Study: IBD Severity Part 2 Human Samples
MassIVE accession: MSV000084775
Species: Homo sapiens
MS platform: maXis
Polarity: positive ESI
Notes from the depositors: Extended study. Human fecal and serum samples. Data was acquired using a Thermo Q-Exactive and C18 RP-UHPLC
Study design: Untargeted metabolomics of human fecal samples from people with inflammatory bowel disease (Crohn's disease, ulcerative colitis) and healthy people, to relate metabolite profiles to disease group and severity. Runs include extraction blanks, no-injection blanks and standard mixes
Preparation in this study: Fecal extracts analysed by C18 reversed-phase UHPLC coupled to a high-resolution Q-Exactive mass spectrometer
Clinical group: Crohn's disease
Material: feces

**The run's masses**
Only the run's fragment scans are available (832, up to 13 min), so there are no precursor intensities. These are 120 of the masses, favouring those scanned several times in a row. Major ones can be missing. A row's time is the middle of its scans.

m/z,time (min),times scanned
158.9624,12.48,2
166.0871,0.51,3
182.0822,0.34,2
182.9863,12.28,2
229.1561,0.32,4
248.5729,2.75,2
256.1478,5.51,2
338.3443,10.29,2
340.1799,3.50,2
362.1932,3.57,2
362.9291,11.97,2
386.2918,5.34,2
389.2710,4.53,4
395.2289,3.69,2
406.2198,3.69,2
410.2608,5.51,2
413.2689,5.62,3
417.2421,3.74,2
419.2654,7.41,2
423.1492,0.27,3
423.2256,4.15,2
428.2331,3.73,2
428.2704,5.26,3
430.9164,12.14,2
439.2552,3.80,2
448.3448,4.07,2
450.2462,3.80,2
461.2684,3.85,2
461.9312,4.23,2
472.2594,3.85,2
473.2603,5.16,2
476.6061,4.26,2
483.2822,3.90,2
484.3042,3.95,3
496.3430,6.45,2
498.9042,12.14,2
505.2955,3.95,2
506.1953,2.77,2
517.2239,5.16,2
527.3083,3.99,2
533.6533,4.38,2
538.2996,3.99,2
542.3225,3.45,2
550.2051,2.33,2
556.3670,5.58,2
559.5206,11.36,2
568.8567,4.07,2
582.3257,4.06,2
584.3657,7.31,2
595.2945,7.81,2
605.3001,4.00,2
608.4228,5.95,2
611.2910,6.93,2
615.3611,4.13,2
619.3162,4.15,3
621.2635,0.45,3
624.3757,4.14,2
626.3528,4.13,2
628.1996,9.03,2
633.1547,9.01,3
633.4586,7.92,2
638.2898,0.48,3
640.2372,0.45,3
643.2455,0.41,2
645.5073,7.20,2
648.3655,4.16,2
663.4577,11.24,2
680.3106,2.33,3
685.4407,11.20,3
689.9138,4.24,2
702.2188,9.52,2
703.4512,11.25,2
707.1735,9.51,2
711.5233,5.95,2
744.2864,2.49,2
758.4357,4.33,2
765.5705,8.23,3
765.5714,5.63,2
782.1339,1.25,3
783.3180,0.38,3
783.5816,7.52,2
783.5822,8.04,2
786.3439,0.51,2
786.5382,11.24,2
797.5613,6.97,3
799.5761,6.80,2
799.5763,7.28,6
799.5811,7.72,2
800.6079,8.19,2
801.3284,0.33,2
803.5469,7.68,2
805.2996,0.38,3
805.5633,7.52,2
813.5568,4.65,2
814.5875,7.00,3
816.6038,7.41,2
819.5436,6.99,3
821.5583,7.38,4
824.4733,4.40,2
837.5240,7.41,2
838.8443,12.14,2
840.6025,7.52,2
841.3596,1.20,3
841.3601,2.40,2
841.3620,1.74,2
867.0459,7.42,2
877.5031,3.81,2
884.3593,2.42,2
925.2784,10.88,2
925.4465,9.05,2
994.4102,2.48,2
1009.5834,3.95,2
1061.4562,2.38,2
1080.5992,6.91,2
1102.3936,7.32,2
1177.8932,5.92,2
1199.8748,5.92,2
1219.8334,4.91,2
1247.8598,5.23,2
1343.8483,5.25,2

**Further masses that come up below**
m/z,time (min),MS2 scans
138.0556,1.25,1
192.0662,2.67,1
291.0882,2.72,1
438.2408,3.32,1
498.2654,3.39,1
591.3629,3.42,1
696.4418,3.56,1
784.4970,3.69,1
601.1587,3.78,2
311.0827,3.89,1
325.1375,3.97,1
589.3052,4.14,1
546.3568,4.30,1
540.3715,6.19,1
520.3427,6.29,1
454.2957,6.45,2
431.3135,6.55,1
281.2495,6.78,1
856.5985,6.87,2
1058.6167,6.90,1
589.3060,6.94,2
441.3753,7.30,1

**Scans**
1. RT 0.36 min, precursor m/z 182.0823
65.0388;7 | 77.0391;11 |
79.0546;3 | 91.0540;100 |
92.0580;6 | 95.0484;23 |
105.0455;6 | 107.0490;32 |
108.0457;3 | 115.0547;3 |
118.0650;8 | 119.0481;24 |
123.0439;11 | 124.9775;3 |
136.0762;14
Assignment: Tyrosine, C9H11NO3, [M+H]+, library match (level 2). SMILES NC(Cc1ccc(O)cc1)C(=O)O. Belongs to Organic acids and derivatives > Carboxylic acids and derivatives.
Fragment ions:
m/z 136.0762 C8H10NO+ tyrosine immonium
m/z 123.0439 C7H7O2+ loss of C2H5NO
m/z 119.0481 C8H7O+ loss of CH5NO2
m/z 118.0650 C8H8N+ loss of CH2O2 + H2O
m/z 107.0490 C7H7O+ hydroxybenzyl
m/z 95.0484 C6H7O+ loss of C3H5NO2
m/z 91.0540 C7H7+ benzyl/tropylium
m/z 79.0546 C6H7+ loss of C3H5NO3
m/z 77.0391 C6H5+ phenyl
m/z 65.0388 C5H5+ loss of C4H7NO3

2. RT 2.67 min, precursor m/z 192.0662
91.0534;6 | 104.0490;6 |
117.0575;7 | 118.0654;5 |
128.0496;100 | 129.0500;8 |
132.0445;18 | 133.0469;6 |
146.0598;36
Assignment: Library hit: (2-oxo-2,3-dihydro-1H-indol-3-yl)acetic acid; C10H9NO3; [M+H]+; O=C1Nc2ccccc2C1CC(=O)O. Could also be 2-oxo-1,2,3,4-tetrahydroquinoline-4-carboxylic acid (O=C1CC(C(=O)O)c2ccccc2N1). Compound class: Organoheterocyclic compounds > Indoles and derivatives.
Fragment ions:
m/z 146.0598 C9H8NO+ loss of CH2O2
m/z 132.0445 C8H6NO+ loss of C2H4O2
m/z 128.0496 C9H6N+ loss of CH2O2 + H2O
m/z 118.0654 C8H8N+ loss of C2H2O3
m/z 104.0490 C7H6N+ loss of C3H4O3
m/z 91.0534 C7H7+ loss of C3H3NO3

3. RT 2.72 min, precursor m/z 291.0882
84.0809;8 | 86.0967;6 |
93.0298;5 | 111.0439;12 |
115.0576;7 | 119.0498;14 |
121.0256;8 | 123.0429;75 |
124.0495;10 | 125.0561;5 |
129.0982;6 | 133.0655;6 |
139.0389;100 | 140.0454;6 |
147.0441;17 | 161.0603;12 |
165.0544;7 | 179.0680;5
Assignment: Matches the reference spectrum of epicatechin. Formula C15H14O6, ion [M+H]+, structure c1(O)cc(O)cc2c1CC(O)C(c1ccc(O)c(O)c1)O2. The isomer 3`,4,4`,5,7-Pentahydroxyflavan (Oc1cc(O)c2c(c1)OC(c1ccc(O)c(O)c1)CC2O) fits about as well. Compound class: Flavonoids.
Fragment ions:
m/z 165.0544 C9H9O3+ loss of C6H6O3
m/z 161.0603 C10H9O2+ loss of C5H6O4
m/z 147.0441 C9H7O2+ loss of C6H8O4
m/z 139.0389 C7H7O3+ loss of C8H8O3
m/z 133.0655 C9H9O+ loss of C6H6O5
m/z 119.0498 C8H7O+ loss of C7H8O5
m/z 111.0439 C6H7O2+ loss of C9H8O4

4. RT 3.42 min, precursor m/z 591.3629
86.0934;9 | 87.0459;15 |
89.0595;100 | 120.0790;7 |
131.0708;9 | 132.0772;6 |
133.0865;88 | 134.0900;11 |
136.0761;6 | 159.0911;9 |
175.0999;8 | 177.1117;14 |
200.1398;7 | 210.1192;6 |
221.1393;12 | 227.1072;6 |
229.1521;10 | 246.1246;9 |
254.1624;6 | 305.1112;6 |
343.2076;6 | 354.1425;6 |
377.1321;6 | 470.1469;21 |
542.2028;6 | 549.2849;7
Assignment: Likely HO-PEG13-OH, OCCOCCOCCOCCOCCOCCOCCOCCOCCOCCOCCOCCOCCO (C26H54O14, [M+H]+). (p = 0.79). Class: Organooxygen compounds. This scan alone may not settle the call.
Fragment ions:
m/z 227.1072 C15H15O2+
m/z 177.1117 C8H17O4+
m/z 133.0865 C6H13O3+
m/z 131.0708 C6H11O3+
m/z 89.0595 C4H9O2+
Candidates for C26H54O14 [M+H]+, with the chance of each:
0.79 HO-PEG13-OH, OCCOCCOCCOCCOCCOCCOCCOCCOCCOCCOCCOCCOCCO
0.21 something else

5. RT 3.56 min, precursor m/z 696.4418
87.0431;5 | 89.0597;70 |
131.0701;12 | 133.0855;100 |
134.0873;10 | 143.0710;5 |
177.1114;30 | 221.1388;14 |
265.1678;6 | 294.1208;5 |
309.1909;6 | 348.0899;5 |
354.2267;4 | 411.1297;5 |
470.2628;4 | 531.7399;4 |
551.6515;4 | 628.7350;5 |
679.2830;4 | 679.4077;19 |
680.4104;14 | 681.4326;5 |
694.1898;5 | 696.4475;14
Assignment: Likely HO-PEG15-OH, OCCOCCOCCOCCOCCOCCOCCOCCOCCOCCOCCOCCOCCOCCOCCO (C30H62O16, [M+NH4]+). (p = 0.74). Class: Organooxygen compounds.
Fragment ions:
m/z 679.4077 C30H63O16+ loss of NH3
m/z 354.2267 C19H32NO5+
m/z 309.1909 C14H29O7+
m/z 221.1388 C10H21O5+
m/z 177.1114 C8H17O4+
m/z 143.0710 C7H11O3+
m/z 133.0855 C6H13O3+
m/z 131.0701 C6H11O3+
m/z 89.0597 C4H9O2+
m/z 87.0431 C4H7O2+
Candidates for C30H62O16 [M+NH4]+, with the chance of each:
0.74 HO-PEG15-OH, OCCOCCOCCOCCOCCOCCOCCOCCOCCOCCOCCOCCOCCOCCOCCO
0.26 something else

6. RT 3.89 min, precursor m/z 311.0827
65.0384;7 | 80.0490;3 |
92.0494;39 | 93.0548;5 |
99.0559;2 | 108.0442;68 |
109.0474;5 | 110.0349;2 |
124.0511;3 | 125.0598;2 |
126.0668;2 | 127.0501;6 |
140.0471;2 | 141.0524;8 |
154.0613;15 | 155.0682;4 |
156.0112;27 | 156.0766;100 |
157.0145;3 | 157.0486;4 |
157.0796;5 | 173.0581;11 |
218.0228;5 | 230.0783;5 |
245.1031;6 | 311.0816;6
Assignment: Putatively Sulfadimethoxine (C12H14N4O4S, [M+H]+): n1c(OC)cc(NS(=O)(=O)c2ccc(N)cc2)nc1OC. Compound class: Benzene and substituted derivatives.
Fragment ions:
m/z 311.0816 precursor
m/z 245.1031 C12H13N4O2+ loss of H2O2S
m/z 218.0228 C6H8N3O4S+ loss of C6H7N
m/z 173.0581 C9H7N3O+•
m/z 157.0486 C7H9O4+ loss of C5H6N4S
m/z 156.0766 C6H10N3O2+ loss of C6H5NO2S
m/z 156.0112 C6H6NO2S+ loss of C6H9N3O2
m/z 154.0613 C6H8N3O2+ loss of C6H7NO2S
m/z 127.0501 C5H7N2O2+ loss of C7H8N2O2S
m/z 126.0668 C5H8N3O+ loss of C7H7NO3S
m/z 125.0598 C7H9O2+ loss of C5H6N4O2S
m/z 124.0511 C5H6N3O+ loss of C7H9NO3S
m/z 108.0442 C6H6NO+
m/z 99.0559 C4H7N2O+
m/z 92.0494 C6H6N+
m/z 65.0384 C5H5+

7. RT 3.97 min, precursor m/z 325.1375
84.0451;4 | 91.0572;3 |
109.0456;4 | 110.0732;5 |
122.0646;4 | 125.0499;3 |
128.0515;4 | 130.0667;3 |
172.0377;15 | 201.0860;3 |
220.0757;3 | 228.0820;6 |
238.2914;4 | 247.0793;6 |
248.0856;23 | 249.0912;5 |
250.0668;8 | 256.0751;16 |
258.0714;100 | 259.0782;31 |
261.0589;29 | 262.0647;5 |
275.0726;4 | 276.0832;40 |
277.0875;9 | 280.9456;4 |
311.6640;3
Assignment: [M+H]+ of C19H17FN2O2; best candidate, uncertain: CNCCCC1(c2ccc(F)cc2)OC(=O)c2cc(C#N)ccc21. (p = 0.55). Class: Benzene and substituted derivatives.
Fragment ions:
m/z 261.0589 C17H8FNO+•
m/z 259.0782 C18H10FN+•
m/z 258.0714 C18H9FN+
m/z 250.0668 C16H9FNO+ loss of C3H9NO
m/z 248.0856 C17H11FN+ loss of C2H7NO2
m/z 228.0820 C14H11FNO+ loss of C5H7NO
m/z 109.0456 C7H6F+
Candidates for C19H17FN2O2 [M+H]+, with the chance of each:
0.55 CNCCCC1(c2ccc(F)cc2)OC(=O)c2cc(C#N)ccc21
0.45 something else

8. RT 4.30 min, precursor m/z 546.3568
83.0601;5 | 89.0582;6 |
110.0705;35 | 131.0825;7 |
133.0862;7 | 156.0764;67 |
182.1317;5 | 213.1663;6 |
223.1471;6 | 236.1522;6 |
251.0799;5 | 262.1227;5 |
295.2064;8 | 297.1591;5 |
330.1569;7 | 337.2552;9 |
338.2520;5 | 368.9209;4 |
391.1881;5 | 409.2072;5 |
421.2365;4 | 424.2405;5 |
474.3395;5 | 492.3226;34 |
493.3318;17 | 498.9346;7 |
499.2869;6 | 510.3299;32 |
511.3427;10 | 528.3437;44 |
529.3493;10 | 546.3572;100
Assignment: [M+H]+ of C30H47N3O6. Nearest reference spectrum His-CA, CC(CCC(=O)NC(Cc1c[nH]cn1)C(=O)O)C1CCC2C3C(O)CC4CC(O)CCC4(C)C3CC(O)C12C; the fit is partial, so an isomer is as likely. Alternative with the same formula: His-bMCA (CC(CCC(=O)NC(Cc1c[nH]cn1)C(=O)O)C1CCC2C3C(O)C(O)C4CC(O)CCC4(C)C3CCC12C).
Fragment ions:
m/z 546.3572 precursor
m/z 528.3437 C30H46N3O5+ loss of H2O
m/z 510.3299 C30H44N3O4+ loss of 2 H2O
m/z 492.3226 C30H42N3O3+ loss of 3 H2O
m/z 295.2064 C21H27O+
m/z 223.1471 C17H19+
m/z 156.0764 C6H10N3O2+
m/z 110.0705 C5H8N3+
m/z 83.0601 C4H7N2+

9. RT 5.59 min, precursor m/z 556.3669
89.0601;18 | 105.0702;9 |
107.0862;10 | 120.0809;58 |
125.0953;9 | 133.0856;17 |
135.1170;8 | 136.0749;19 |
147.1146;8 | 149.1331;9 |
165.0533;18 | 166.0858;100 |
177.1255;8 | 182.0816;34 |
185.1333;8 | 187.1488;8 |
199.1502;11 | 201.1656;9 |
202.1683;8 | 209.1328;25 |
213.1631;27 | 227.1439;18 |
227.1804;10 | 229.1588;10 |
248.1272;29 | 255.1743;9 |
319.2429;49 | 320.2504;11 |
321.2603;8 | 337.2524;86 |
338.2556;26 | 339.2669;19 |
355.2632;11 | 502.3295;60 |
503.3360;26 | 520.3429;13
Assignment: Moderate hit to Phe-CA, CC(CCC(=O)NC(Cc1ccccc1)C(=O)O)C1CCC2C3C(O)CC4CC(O)CCC4(C)C3CC(O)C12C; C33H49NO6 as [M+H]+. The formula is firmer than the structure.
Fragment ions:
m/z 520.3429 C33H46NO4+ loss of 2 H2O
m/z 503.3360 C30H47O6+ loss of C3H3N
m/z 502.3295 C33H44NO3+ loss of 3 H2O
m/z 355.2632 C24H35O2+
m/z 337.2524 C24H33O+
m/z 320.2504 C24H32+•
m/z 319.2429 C24H31+
m/z 255.1743 C18H23O+
m/z 248.1272 C14H18NO3+
m/z 229.1588 C16H21O+
m/z 213.1631 C16H21+
m/z 209.1328 C16H17+
m/z 166.0858 C9H12NO2+
m/z 120.0809 C8H10N+
m/z 107.0862 C8H11+
m/z 105.0702 C8H9+

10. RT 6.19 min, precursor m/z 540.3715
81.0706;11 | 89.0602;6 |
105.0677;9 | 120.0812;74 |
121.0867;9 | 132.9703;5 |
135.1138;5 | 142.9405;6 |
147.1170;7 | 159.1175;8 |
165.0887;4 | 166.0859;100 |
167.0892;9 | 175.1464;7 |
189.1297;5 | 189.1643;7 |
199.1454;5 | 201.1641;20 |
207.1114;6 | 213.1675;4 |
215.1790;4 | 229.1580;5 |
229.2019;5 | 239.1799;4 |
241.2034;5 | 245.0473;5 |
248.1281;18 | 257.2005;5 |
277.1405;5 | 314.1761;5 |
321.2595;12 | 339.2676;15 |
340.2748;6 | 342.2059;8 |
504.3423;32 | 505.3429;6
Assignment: [M+H]+ of C33H49NO5; best candidate, uncertain: Phe-DCA, CC(CCC(=O)NC(Cc1ccccc1)C(=O)O)C1CCC2C3CCC4CC(O)CCC4(C)C3CC(O)C12C. (p = 0.69). Class: Steroids and steroid derivatives.
Fragment ions:
m/z 342.2059 C21H28NO3+ loss of C12H22O2
m/z 339.2676 C24H35O+
m/z 314.1761 C19H24NO3+
m/z 248.1281 C14H18NO3+
m/z 239.1799 C18H23+
m/z 229.1580 C16H21O+
m/z 215.1790 C16H23+
m/z 201.1641 C15H21+
m/z 189.1643 C14H21+
m/z 166.0859 C9H12NO2+
m/z 159.1175 C12H15+
m/z 147.1170 C11H15+
m/z 120.0812 C8H10N+
m/z 81.0706 C6H9+
Candidates for C33H49NO5 [M+H]+, with the chance of each:
0.69 Phe-DCA, CC(CCC(=O)NC(Cc1ccccc1)C(=O)O)C1CCC2C3CCC4CC(O)CCC4(C)C3CC(O)C12C
0.04 Phenylalanine conjugated chenodeoxycholic acid, CC(CCC(=O)NC(Cc1ccccc1)C(=O)O)C1CCC2C3C(O)CC4CC(O)CCC4(C)C3CCC12C
0.27 something else

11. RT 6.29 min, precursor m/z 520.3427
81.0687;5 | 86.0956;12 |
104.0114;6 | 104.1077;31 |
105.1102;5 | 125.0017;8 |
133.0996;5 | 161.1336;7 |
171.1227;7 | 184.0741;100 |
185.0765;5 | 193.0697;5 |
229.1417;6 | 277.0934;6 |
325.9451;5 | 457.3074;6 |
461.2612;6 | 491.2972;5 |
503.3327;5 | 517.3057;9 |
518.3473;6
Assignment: Fragments are those of a lysophosphatidylcholine. Mass fits LPC 18:2, C26H50NO7P, as [M+H]+.
Fragment ions:
m/z 457.3074 C25H46O5P+ loss of CH5NO2
m/z 184.0741 C5H15NO4P+
m/z 104.1077 C5H14NO+
m/z 86.0956 C5H12N+

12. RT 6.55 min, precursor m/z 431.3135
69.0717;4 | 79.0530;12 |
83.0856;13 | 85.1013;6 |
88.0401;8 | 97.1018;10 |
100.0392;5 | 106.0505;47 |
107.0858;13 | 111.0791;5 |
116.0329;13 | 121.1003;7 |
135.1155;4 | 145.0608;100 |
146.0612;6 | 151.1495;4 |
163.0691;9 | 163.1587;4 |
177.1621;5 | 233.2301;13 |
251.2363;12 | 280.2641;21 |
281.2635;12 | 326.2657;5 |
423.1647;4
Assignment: Tentatively N-3-hydroxy-13-methyl-hexadecanoyl glycyl-serine, CC(C)CCCCCCCCCCCC(O)CC(=O)NCC(=O)NC(CO)C(=O)O or a related isomer (C22H42N2O6, [M+H]+). (p = 0.61). Class: Carboxylic acids and derivatives.
Fragment ions:
m/z 280.2641 C18H34NO+ loss of C4H9NO5
m/z 251.2363 C17H31O+ loss of C5H12N2O5
m/z 145.0608 C5H9N2O3+
m/z 121.1003 C9H13+
m/z 107.0858 C8H11+
m/z 106.0505 C3H8NO3+
m/z 100.0392 C4H6NO2+
m/z 97.1018 C7H13+
m/z 88.0401 C3H6NO2+
m/z 85.1013 C6H13+
m/z 83.0856 C6H11+

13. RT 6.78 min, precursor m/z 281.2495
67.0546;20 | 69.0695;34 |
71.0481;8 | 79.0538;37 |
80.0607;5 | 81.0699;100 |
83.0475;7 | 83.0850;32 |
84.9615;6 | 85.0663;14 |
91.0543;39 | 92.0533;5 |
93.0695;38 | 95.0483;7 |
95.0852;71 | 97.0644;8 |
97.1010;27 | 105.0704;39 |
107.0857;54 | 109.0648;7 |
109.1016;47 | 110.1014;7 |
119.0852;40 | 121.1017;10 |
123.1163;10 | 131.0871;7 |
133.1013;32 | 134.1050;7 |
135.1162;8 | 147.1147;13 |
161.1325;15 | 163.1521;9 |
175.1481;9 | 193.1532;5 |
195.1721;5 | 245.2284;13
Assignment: A weak lead: FA 18:1;O, C18H34O3, [M+H-H2O]+. (p = 0.56).
Fragment ions:
m/z 135.1162 C10H15+ loss of C8H18O2
m/z 133.1013 C10H13+
m/z 123.1163 C9H15+ loss of C9H18O2
m/z 121.1017 C9H13+ loss of C9H20O2
m/z 119.0852 C9H11+
m/z 109.1016 C8H13+ loss of C10H20O2
m/z 109.0648 C7H9O+ loss of C11H24O
m/z 107.0857 C8H11+ loss of C10H22O2
m/z 105.0704 C8H9+
m/z 97.1010 C7H13+ loss of C11H20O2
m/z 97.0644 C6H9O+ loss of C12H24O
m/z 95.0852 C7H11+ loss of C11H22O2
m/z 95.0483 C6H7O+ loss of C12H26O
m/z 93.0695 C7H9+ loss of C11H24O2
m/z 91.0543 C7H7+
m/z 83.0850 C6H11+ loss of C12H22O2
m/z 81.0699 C6H9+
m/z 79.0538 C6H7+
m/z 71.0481 C4H7O+
m/z 69.0695 C5H9+
m/z 67.0546 C5H7+

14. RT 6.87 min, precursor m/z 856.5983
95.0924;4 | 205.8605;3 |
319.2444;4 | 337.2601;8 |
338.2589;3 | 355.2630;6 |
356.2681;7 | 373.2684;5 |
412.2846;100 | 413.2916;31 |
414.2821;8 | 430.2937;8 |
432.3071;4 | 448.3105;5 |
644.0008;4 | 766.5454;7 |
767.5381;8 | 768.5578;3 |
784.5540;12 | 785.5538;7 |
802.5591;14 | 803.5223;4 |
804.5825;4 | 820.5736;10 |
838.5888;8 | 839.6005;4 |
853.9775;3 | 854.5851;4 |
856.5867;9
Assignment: Tentatively CC(CCC(=O)OC1CCC2(C)C(C1)CC(O)C1C2CC(O)C2(C)C(C(C)CCC(=O)NCC(=O)O)CCC12)C1CCC2C3C(O)CC4CC(O)CCC4(C)C3CC(O)C12C or a related isomer (C50H81NO10, [M+H]+). (p = 0.51). Class: Steroids and steroid derivatives.
Fragment ions:
m/z 820.5736 C50H78NO8+ loss of 2 H2O
m/z 802.5591 C50H76NO7+ loss of 3 H2O
m/z 785.5538 C47H77O9+ loss of C3H5NO
m/z 766.5454 C43H76NO10+ loss of C7H6
m/z 430.2937 C26H40NO4+
m/z 413.2916 C26H39NO3+•
m/z 412.2846 C26H38NO3+
m/z 355.2630 C24H35O2+
Candidates for C50H81NO10 [M+H]+, with the chance of each:
0.31 CC(CCC(=O)OC1CCC2(C)C(C1)CC(O)C1C2CC(O)C2(C)C(C(C)CCC(=O)NCC(=O)O)CCC12)C1CCC2C3C(O)CC4CC(O)CCC4(C)C3CC(O)C12C
0.27 CC(CCC(=O)NCC(=O)OC1CCC2(C)C(C1)CC(O)C1C2CC(O)C2(C)C(C(C)CCC(=O)O)CCC12)C1CCC2C3C(O)CC4CC(O)CCC4(C)C3CC(O)C12C
0.42 something else

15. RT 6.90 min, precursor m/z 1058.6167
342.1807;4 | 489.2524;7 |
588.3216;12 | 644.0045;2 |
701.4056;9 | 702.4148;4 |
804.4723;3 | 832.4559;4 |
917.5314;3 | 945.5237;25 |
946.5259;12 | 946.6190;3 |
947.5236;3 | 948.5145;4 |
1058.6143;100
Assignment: Tentatively Cyclolinopeptide B, CCC(C)C1NC(=O)C(C(C)C)NC(=O)C(Cc2ccccc2)NC(=O)C(Cc2ccccc2)NC(=O)C2CCCN2C(=O)C2CCCN2C(=O)C(C(C)CC)NC(=O)C(CC(C)C)NC(=O)C(CCSC)NC1=O or a related isomer (C56H83N9O9S, [M+H]+). (p = 0.57). Class: Carboxylic acids and derivatives.
Fragment ions:
m/z 1058.6143 precursor
m/z 947.5236 C53H71N8O6S+
m/z 946.6190 C53H84N7O6S+ loss of C3N2O3
m/z 946.5259 C54H72N7O6S+
m/z 945.5237 C50H73N8O8S+ loss of C6H11NO

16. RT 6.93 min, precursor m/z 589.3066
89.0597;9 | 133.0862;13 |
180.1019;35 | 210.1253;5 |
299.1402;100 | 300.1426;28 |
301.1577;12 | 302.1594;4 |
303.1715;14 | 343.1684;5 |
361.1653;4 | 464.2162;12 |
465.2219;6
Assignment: Tentatively C=CC1=C(C)C(Cc2[nH]c(Cc3[nH]c(C=C4NC(=O)C(C)=C4CC)c(C)c3CCC(=O)O)c(CCC(=O)O)c2C)NC1=O or a related isomer (C33H40N4O6, [M+H]+). (p = 0.51). Class: Tetrapyrroles and derivatives.
Fragment ions:
m/z 464.2162 C26H30N3O5+ loss of C7H11NO
m/z 343.1684 C24H23O2+
m/z 303.1715 C20H21N3+•
m/z 301.1577 C22H21O+
m/z 299.1402 C20H17N3+•
m/z 180.1019 C10H14NO2+

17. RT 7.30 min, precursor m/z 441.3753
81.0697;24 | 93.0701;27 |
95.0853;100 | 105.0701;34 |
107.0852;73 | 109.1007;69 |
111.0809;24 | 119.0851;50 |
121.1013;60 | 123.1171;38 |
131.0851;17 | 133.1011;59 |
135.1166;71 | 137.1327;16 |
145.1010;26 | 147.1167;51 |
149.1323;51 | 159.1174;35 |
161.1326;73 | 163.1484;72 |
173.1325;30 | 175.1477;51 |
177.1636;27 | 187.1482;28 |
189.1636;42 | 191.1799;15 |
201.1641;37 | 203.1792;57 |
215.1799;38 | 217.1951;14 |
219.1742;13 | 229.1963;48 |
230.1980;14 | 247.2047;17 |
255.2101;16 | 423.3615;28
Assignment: Neutral formula C30H48O2 ([M+H]+); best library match Soyaspongenol C, SMILES CC1(C)C=CC2(C)CCC3(C)C(=CCC4C5(C)CCC(O)C(C)(CO)C5CCC43C)C2C1. Compound class: Lipids and lipid-like molecules > Prenol lipids.
Fragment ions:
m/z 423.3615 C30H47O+ loss of H2O
m/z 255.2101 C19H27+ loss of C11H22O2
m/z 247.2047 C17H27O+ loss of C13H22O
m/z 219.1742 C15H23O+
m/z 217.1951 C16H25+
m/z 215.1799 C16H23+
m/z 203.1792 C15H23+
m/z 201.1641 C15H21+
m/z 191.1799 C14H23+
m/z 189.1636 C14H21+
m/z 187.1482 C14H19+
m/z 177.1636 C13H21+
m/z 175.1477 C13H19+
m/z 173.1325 C13H17+
m/z 163.1484 C12H19+
m/z 161.1326 C12H17+
m/z 159.1174 C12H15+
m/z 149.1323 C11H17+
m/z 147.1167 C11H15+
m/z 145.1010 C11H13+
m/z 137.1327 C10H17+
m/z 135.1166 C10H15+
m/z 133.1011 C10H13+
m/z 131.0851 C10H11+
m/z 123.1171 C9H15+
m/z 121.1013 C9H13+
m/z 119.0851 C9H11+
m/z 111.0809 C7H11O+
m/z 109.1007 C8H13+
m/z 107.0852 C8H11+
m/z 105.0701 C8H9+
m/z 95.0853 C7H11+
m/z 93.0701 C7H9+
m/z 81.0697 C6H9+

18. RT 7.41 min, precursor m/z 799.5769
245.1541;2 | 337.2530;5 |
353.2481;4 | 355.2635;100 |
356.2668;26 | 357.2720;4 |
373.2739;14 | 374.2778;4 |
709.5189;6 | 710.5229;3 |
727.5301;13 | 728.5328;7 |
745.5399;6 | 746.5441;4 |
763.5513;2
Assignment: Tentatively CC(CCC(=O)OC1CCC2(C)C(C1)CC(O)C1C2CC(O)C2(C)C(C(C)CCC(=O)O)CCC12)C1CCC2C3C(O)CC4CC(O)CCC4(C)C3CC(O)C12C or a related isomer (C48H78O9, [M+H]+). (p = 0.52).
Fragment ions:
m/z 745.5399 C48H73O6+ loss of 3 H2O
m/z 727.5301 C48H71O5+
m/z 709.5189 C48H69O4+
m/z 373.2739 C24H37O3+
m/z 355.2635 C24H35O2+
m/z 353.2481 C24H33O2+
m/z 337.2530 C24H33O+
Candidates for C48H78O9 [M+H]+, with the chance of each:
0.36 CC(CCC(=O)OC1CCC2(C)C(C1)CC(O)C1C2CC(O)C2(C)C(C(C)CCC(=O)O)CCC12)C1CCC2C3C(O)CC4CC(O)CCC4(C)C3CC(O)C12C
0.07 CC(CCC(=O)OC(=O)CCC(C)C1CCC2C3C(O)CC4CC(O)CCC4(C)C3CC(O)C12C)C1CCC2C3C(O)CC4CC(O)CCC4(C)C3CC(O)C12C
0.57 something else

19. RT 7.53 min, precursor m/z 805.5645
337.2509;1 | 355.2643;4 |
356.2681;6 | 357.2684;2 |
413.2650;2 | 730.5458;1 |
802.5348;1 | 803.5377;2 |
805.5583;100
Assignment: Tentatively CC(CCC(=O)O)C1CCC2C3C(O)CC4CC(OC(=O)CCC(C)C5CCC6C7C(O)CC8CC(O)CCC8(C)C7CC(O)C56C)CCC4(C)C3CCC12C or a related isomer (C48H78O8, [M+Na]+). Another ion of the same compound would help confirm this. (p = 0.51).
Fragment ions:
m/z 805.5583 precursor
m/z 413.2650 C24H38NaO4+
m/z 356.2681 C22H37NaO2+•
m/z 355.2643 C24H35O2+

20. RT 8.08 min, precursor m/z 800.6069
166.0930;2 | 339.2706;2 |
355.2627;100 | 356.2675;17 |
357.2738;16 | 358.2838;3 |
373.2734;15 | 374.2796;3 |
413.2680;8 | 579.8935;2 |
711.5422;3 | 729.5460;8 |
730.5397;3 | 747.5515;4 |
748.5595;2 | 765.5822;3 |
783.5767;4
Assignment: Tentatively CC(CCC(=O)OC1CCC2(C)C(C1)CC(O)C1C2CC(O)C2(C)C(C(C)CCC(=O)O)CCC12)C1CCC2C3C(O)CC4CC(O)CCC4(C)C3CCC12C or a related isomer (C48H78O8, [M+NH4]+). (p = 0.52). Class: Steroids and steroid derivatives.
Fragment ions:
m/z 783.5767 C48H79O8+ loss of NH3
m/z 729.5460 C48H73O5+
m/z 413.2680 C26H37O4+
m/z 373.2734 C24H37O3+
m/z 355.2627 C24H35O2+

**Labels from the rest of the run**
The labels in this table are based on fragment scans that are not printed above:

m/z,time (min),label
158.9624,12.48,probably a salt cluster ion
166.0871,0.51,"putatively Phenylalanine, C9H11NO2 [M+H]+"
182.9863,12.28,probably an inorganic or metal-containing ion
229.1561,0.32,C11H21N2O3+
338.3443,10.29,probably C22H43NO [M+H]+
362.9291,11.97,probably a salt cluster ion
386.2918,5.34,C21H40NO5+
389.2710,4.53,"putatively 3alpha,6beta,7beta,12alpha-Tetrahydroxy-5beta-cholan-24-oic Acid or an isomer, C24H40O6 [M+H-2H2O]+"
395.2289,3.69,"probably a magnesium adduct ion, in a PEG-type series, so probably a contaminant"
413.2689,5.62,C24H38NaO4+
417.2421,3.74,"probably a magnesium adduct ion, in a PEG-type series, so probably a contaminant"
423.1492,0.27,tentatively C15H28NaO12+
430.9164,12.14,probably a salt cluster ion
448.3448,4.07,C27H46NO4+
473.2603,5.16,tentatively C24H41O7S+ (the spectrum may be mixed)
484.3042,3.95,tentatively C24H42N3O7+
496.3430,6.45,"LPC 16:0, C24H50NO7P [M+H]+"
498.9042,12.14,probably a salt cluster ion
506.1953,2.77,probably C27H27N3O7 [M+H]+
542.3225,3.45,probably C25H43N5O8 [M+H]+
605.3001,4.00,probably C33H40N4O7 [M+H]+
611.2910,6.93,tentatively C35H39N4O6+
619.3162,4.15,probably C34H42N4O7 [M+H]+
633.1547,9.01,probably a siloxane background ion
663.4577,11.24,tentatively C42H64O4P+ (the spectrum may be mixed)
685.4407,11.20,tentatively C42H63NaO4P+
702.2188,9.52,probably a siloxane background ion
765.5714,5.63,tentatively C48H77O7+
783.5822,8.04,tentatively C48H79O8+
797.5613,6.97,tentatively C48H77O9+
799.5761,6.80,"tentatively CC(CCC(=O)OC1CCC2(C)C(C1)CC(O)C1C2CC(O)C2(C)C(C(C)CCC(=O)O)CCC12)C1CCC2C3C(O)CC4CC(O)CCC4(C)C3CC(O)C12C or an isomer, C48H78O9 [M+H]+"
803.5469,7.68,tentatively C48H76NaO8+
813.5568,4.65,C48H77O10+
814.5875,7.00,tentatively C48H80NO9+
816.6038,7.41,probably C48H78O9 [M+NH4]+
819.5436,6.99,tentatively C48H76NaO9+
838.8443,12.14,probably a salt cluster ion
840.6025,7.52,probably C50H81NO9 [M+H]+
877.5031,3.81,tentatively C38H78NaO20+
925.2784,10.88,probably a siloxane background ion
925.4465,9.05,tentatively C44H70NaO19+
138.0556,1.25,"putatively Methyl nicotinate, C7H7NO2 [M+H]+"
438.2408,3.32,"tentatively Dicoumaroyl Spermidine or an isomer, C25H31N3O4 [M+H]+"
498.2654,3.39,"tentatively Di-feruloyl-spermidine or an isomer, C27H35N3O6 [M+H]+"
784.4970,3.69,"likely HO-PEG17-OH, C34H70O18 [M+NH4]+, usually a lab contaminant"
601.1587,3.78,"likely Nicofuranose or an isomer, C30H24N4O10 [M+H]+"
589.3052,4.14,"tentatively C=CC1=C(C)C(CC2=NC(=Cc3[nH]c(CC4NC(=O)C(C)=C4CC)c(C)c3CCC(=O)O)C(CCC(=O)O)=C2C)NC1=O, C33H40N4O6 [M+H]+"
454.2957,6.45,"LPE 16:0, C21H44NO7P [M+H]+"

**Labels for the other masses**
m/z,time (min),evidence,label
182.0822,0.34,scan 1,"putatively Tyrosine, C9H11NO3 [M+H]+"
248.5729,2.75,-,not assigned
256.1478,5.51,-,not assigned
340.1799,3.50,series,"likely an ethoxylated polymer, one of a series with steps of C2H4O"
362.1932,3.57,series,"likely an ethoxylated polymer, one of a series with steps of C2H4O"
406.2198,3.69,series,"likely an ethoxylated polymer, one of a series with steps of C2H4O"
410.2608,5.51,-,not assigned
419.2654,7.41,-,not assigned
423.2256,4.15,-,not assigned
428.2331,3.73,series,"likely an ethoxylated polymer, one of a series with steps of C2H4O"
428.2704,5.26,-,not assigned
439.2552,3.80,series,"likely an ethoxylated polymer, one of a series with steps of C2H4O"
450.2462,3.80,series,"likely an ethoxylated polymer, one of a series with steps of C2H4O"
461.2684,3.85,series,"likely an ethoxylated polymer, one of a series with steps of C2H4O"
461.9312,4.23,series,"likely an ethoxylated polymer, one of a series with steps of C2H4O"
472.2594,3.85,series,"likely an ethoxylated polymer, one of a series with steps of C2H4O"
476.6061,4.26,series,"likely an ethoxylated polymer, one of a series with steps of C2H4O"
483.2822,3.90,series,"likely an ethoxylated polymer, one of a series with steps of C2H4O"
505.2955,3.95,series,"likely an ethoxylated polymer, one of a series with steps of C2H4O"
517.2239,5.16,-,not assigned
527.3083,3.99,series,"likely an ethoxylated polymer, one of a series with steps of C2H4O"
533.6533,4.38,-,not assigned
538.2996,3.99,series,"likely an ethoxylated polymer, one of a series with steps of C2H4O"
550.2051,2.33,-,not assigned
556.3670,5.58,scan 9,"tentatively Phe-CA or an isomer, C33H49NO6 [M+H]+"
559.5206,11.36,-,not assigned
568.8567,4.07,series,"likely an ethoxylated polymer, one of a series with steps of C2H4O"
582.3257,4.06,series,"likely an ethoxylated polymer, one of a series with steps of C2H4O"
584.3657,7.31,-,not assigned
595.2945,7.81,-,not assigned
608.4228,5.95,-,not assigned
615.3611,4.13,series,"likely an ethoxylated polymer, one of a series with steps of C2H4O"
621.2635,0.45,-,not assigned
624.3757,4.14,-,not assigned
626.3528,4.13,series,"likely an ethoxylated polymer, one of a series with steps of C2H4O"
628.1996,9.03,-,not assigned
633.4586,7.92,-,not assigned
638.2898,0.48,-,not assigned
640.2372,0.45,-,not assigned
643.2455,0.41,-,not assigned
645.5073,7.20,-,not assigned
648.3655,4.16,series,"likely an ethoxylated polymer, one of a series with steps of C2H4O"
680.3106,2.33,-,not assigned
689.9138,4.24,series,"likely an ethoxylated polymer, one of a series with steps of C2H4O"
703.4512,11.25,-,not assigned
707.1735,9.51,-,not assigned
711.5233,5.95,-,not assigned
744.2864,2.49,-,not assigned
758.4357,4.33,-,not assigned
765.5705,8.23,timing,probably [M+H-H2O]+ of the molecule that gives 800.6079 (C48H78O8)
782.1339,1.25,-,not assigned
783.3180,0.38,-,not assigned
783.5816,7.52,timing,probably [M+H]+ of the molecule that gives 805.5633 (C48H78O8)
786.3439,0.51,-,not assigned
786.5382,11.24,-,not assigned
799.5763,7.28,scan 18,"tentatively CC(CCC(=O)OC1CCC2(C)C(C1)CC(O)C1C2CC(O)C2(C)C(C(C)CCC(=O)O)CCC12)C1CCC2C3C(O)CC4CC(O)CCC4(C)C3CC(O)C12C or an isomer, C48H78O9 [M+H]+"
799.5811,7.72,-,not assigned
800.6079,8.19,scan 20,"tentatively CC(CCC(=O)OC1CCC2(C)C(C1)CC(O)C1C2CC(O)C2(C)C(C(C)CCC(=O)O)CCC12)C1CCC2C3C(O)CC4CC(O)CCC4(C)C3CCC12C or an isomer, C48H78O8 [M+NH4]+"
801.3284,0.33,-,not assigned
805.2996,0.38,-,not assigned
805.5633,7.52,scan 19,"tentatively CC(CCC(=O)O)C1CCC2C3C(O)CC4CC(OC(=O)CCC(C)C5CCC6C7C(O)CC8CC(O)CCC8(C)C7CC(O)C56C)CCC4(C)C3CCC12C or an isomer, C48H78O8 [M+Na]+"
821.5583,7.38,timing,probably [M+Na]+ of the molecule that gives 816.6038 (C48H78O9)
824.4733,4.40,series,"likely an ethoxylated polymer, one of a series with steps of C2H4O"
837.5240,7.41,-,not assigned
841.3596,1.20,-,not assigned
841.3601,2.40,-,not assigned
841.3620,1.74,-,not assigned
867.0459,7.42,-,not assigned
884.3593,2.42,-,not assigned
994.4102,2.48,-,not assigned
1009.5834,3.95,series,"likely an ethoxylated polymer, one of a series with steps of C2H4O"
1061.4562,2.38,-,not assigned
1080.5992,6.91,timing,probably [M+Na]+ of the molecule that gives 1058.6167 (tentatively Cyclolinopeptide B or an isomer)
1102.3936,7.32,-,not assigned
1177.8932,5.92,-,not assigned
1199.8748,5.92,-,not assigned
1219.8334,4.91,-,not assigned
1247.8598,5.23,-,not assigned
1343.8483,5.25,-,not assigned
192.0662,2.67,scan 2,"putatively (2-oxo-2,3-dihydro-1H-indol-3-yl)acetic acid or an isomer, C10H9NO3 [M+H]+"
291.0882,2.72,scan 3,"putatively epicatechin or an isomer, C15H14O6 [M+H]+"
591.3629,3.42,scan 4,"likely HO-PEG13-OH, C26H54O14 [M+H]+, usually a lab contaminant"
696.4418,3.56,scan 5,"likely HO-PEG15-OH, C30H62O16 [M+NH4]+, usually a lab contaminant"
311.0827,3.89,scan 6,"putatively Sulfadimethoxine, C12H14N4O4S [M+H]+, often an added standard"
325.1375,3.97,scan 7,"tentatively CNCCCC1(c2ccc(F)cc2)OC(=O)c2cc(C#N)ccc21, C19H17FN2O2 [M+H]+"
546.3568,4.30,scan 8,"tentatively His-CA or an isomer, C30H47N3O6 [M+H]+"
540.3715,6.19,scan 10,"tentatively Phe-DCA, C33H49NO5 [M+H]+"
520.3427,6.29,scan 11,"LPC 18:2, C26H50NO7P [M+H]+"
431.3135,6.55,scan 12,"tentatively N-3-hydroxy-13-methyl-hexadecanoyl glycyl-serine or an isomer, C22H42N2O6 [M+H]+"
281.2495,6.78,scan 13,"tentatively FA 18:1;O, C18H34O3 [M+H-H2O]+"
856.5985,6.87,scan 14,"tentatively CC(CCC(=O)OC1CCC2(C)C(C1)CC(O)C1C2CC(O)C2(C)C(C(C)CCC(=O)NCC(=O)O)CCC12)C1CCC2C3C(O)CC4CC(O)CCC4(C)C3CC(O)C12C or an isomer, C50H81NO10 [M+H]+"
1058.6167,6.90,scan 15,"tentatively Cyclolinopeptide B or an isomer, C56H83N9O9S [M+H]+"
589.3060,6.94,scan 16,"tentatively C=CC1=C(C)C(Cc2[nH]c(Cc3[nH]c(C=C4NC(=O)C(C)=C4CC)c(C)c3CCC(=O)O)c(CCC(=O)O)c2C)NC1=O or an isomer, C33H40N4O6 [M+H]+"
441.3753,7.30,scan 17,"putatively Soyaspongenol C, C30H48O2 [M+H]+"

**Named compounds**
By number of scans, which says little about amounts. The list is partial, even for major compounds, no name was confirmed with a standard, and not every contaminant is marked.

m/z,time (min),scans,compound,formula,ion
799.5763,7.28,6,tentatively CC(CCC(=O)OC1CCC2(C)C(C1)CC(O)C1C2CC(O)C2(C)C(C(C)CCC(=O)O)CCC12)C1CCC2C3C(O)CC4CC(O)CCC4(C)C3CC(O)C12C or an isomer,C48H78O9,[M+H]+
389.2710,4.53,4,"putatively 3alpha,6beta,7beta,12alpha-Tetrahydroxy-5beta-cholan-24-oic Acid or an isomer",C24H40O6,[M+H-2H2O]+
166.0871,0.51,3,putatively Phenylalanine,C9H11NO2,[M+H]+
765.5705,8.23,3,tentatively CC(CCC(=O)OC1CCC2(C)C(C1)CC(O)C1C2CC(O)C2(C)C(C(C)CCC(=O)O)CCC12)C1CCC2C3C(O)CC4CC(O)CCC4(C)C3CCC12C or an isomer,C48H78O8,probably [M+H-H2O]+
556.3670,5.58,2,tentatively Phe-CA or an isomer,C33H49NO6,[M+H]+
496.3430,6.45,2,LPC 16:0,C24H50NO7P,[M+H]+
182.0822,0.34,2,putatively Tyrosine,C9H11NO3,[M+H]+
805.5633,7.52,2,tentatively CC(CCC(=O)O)C1CCC2C3C(O)CC4CC(OC(=O)CCC(C)C5CCC6C7C(O)CC8CC(O)CCC8(C)C7CC(O)C56C)CCC4(C)C3CCC12C or an isomer,C48H78O8,[M+Na]+
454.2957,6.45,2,LPE 16:0,C21H44NO7P,[M+H]+
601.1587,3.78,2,likely Nicofuranose or an isomer,C30H24N4O10,[M+H]+
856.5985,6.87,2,tentatively CC(CCC(=O)OC1CCC2(C)C(C1)CC(O)C1C2CC(O)C2(C)C(C(C)CCC(=O)NCC(=O)O)CCC12)C1CCC2C3C(O)CC4CC(O)CCC4(C)C3CC(O)C12C or an isomer,C50H81NO10,[M+H]+
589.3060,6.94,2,tentatively C=CC1=C(C)C(Cc2[nH]c(Cc3[nH]c(C=C4NC(=O)C(C)=C4CC)c(C)c3CCC(=O)O)c(CCC(=O)O)c2C)NC1=O or an isomer,C33H40N4O6,[M+H]+
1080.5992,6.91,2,tentatively Cyclolinopeptide B or an isomer,C56H83N9O9S,probably [M+Na]+
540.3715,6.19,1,tentatively Phe-DCA,C33H49NO5,[M+H]+
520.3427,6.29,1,LPC 18:2,C26H50NO7P,[M+H]+
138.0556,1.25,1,putatively Methyl nicotinate,C7H7NO2,[M+H]+
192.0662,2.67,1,"putatively (2-oxo-2,3-dihydro-1H-indol-3-yl)acetic acid or an isomer",C10H9NO3,[M+H]+
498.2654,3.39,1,tentatively Di-feruloyl-spermidine or an isomer,C27H35N3O6,[M+H]+
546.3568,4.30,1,tentatively His-CA or an isomer,C30H47N3O6,[M+H]+
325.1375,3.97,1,tentatively CNCCCC1(c2ccc(F)cc2)OC(=O)c2cc(C#N)ccc21,C19H17FN2O2,[M+H]+
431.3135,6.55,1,tentatively N-3-hydroxy-13-methyl-hexadecanoyl glycyl-serine or an isomer,C22H42N2O6,[M+H]+
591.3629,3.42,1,"likely HO-PEG13-OH, usually a lab contaminant",C26H54O14,[M+H]+
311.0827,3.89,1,"putatively Sulfadimethoxine, often an added standard",C12H14N4O4S,[M+H]+
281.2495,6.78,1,tentatively FA 18:1;O,C18H34O3,[M+H-H2O]+
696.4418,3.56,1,"likely HO-PEG15-OH, usually a lab contaminant",C30H62O16,[M+NH4]+
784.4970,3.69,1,"likely HO-PEG17-OH, usually a lab contaminant",C34H70O18,[M+NH4]+
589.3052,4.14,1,tentatively C=CC1=C(C)C(CC2=NC(=Cc3[nH]c(CC4NC(=O)C(C)=C4CC)c(C)c3CCC(=O)O)C(CCC(=O)O)=C2C)NC1=O,C33H40N4O6,[M+H]+
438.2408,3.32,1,tentatively Dicoumaroyl Spermidine or an isomer,C25H31N3O4,[M+H]+
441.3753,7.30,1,putatively Soyaspongenol C,C30H48O2,[M+H]+
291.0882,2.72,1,putatively epicatechin or an isomer,C15H14O6,[M+H]+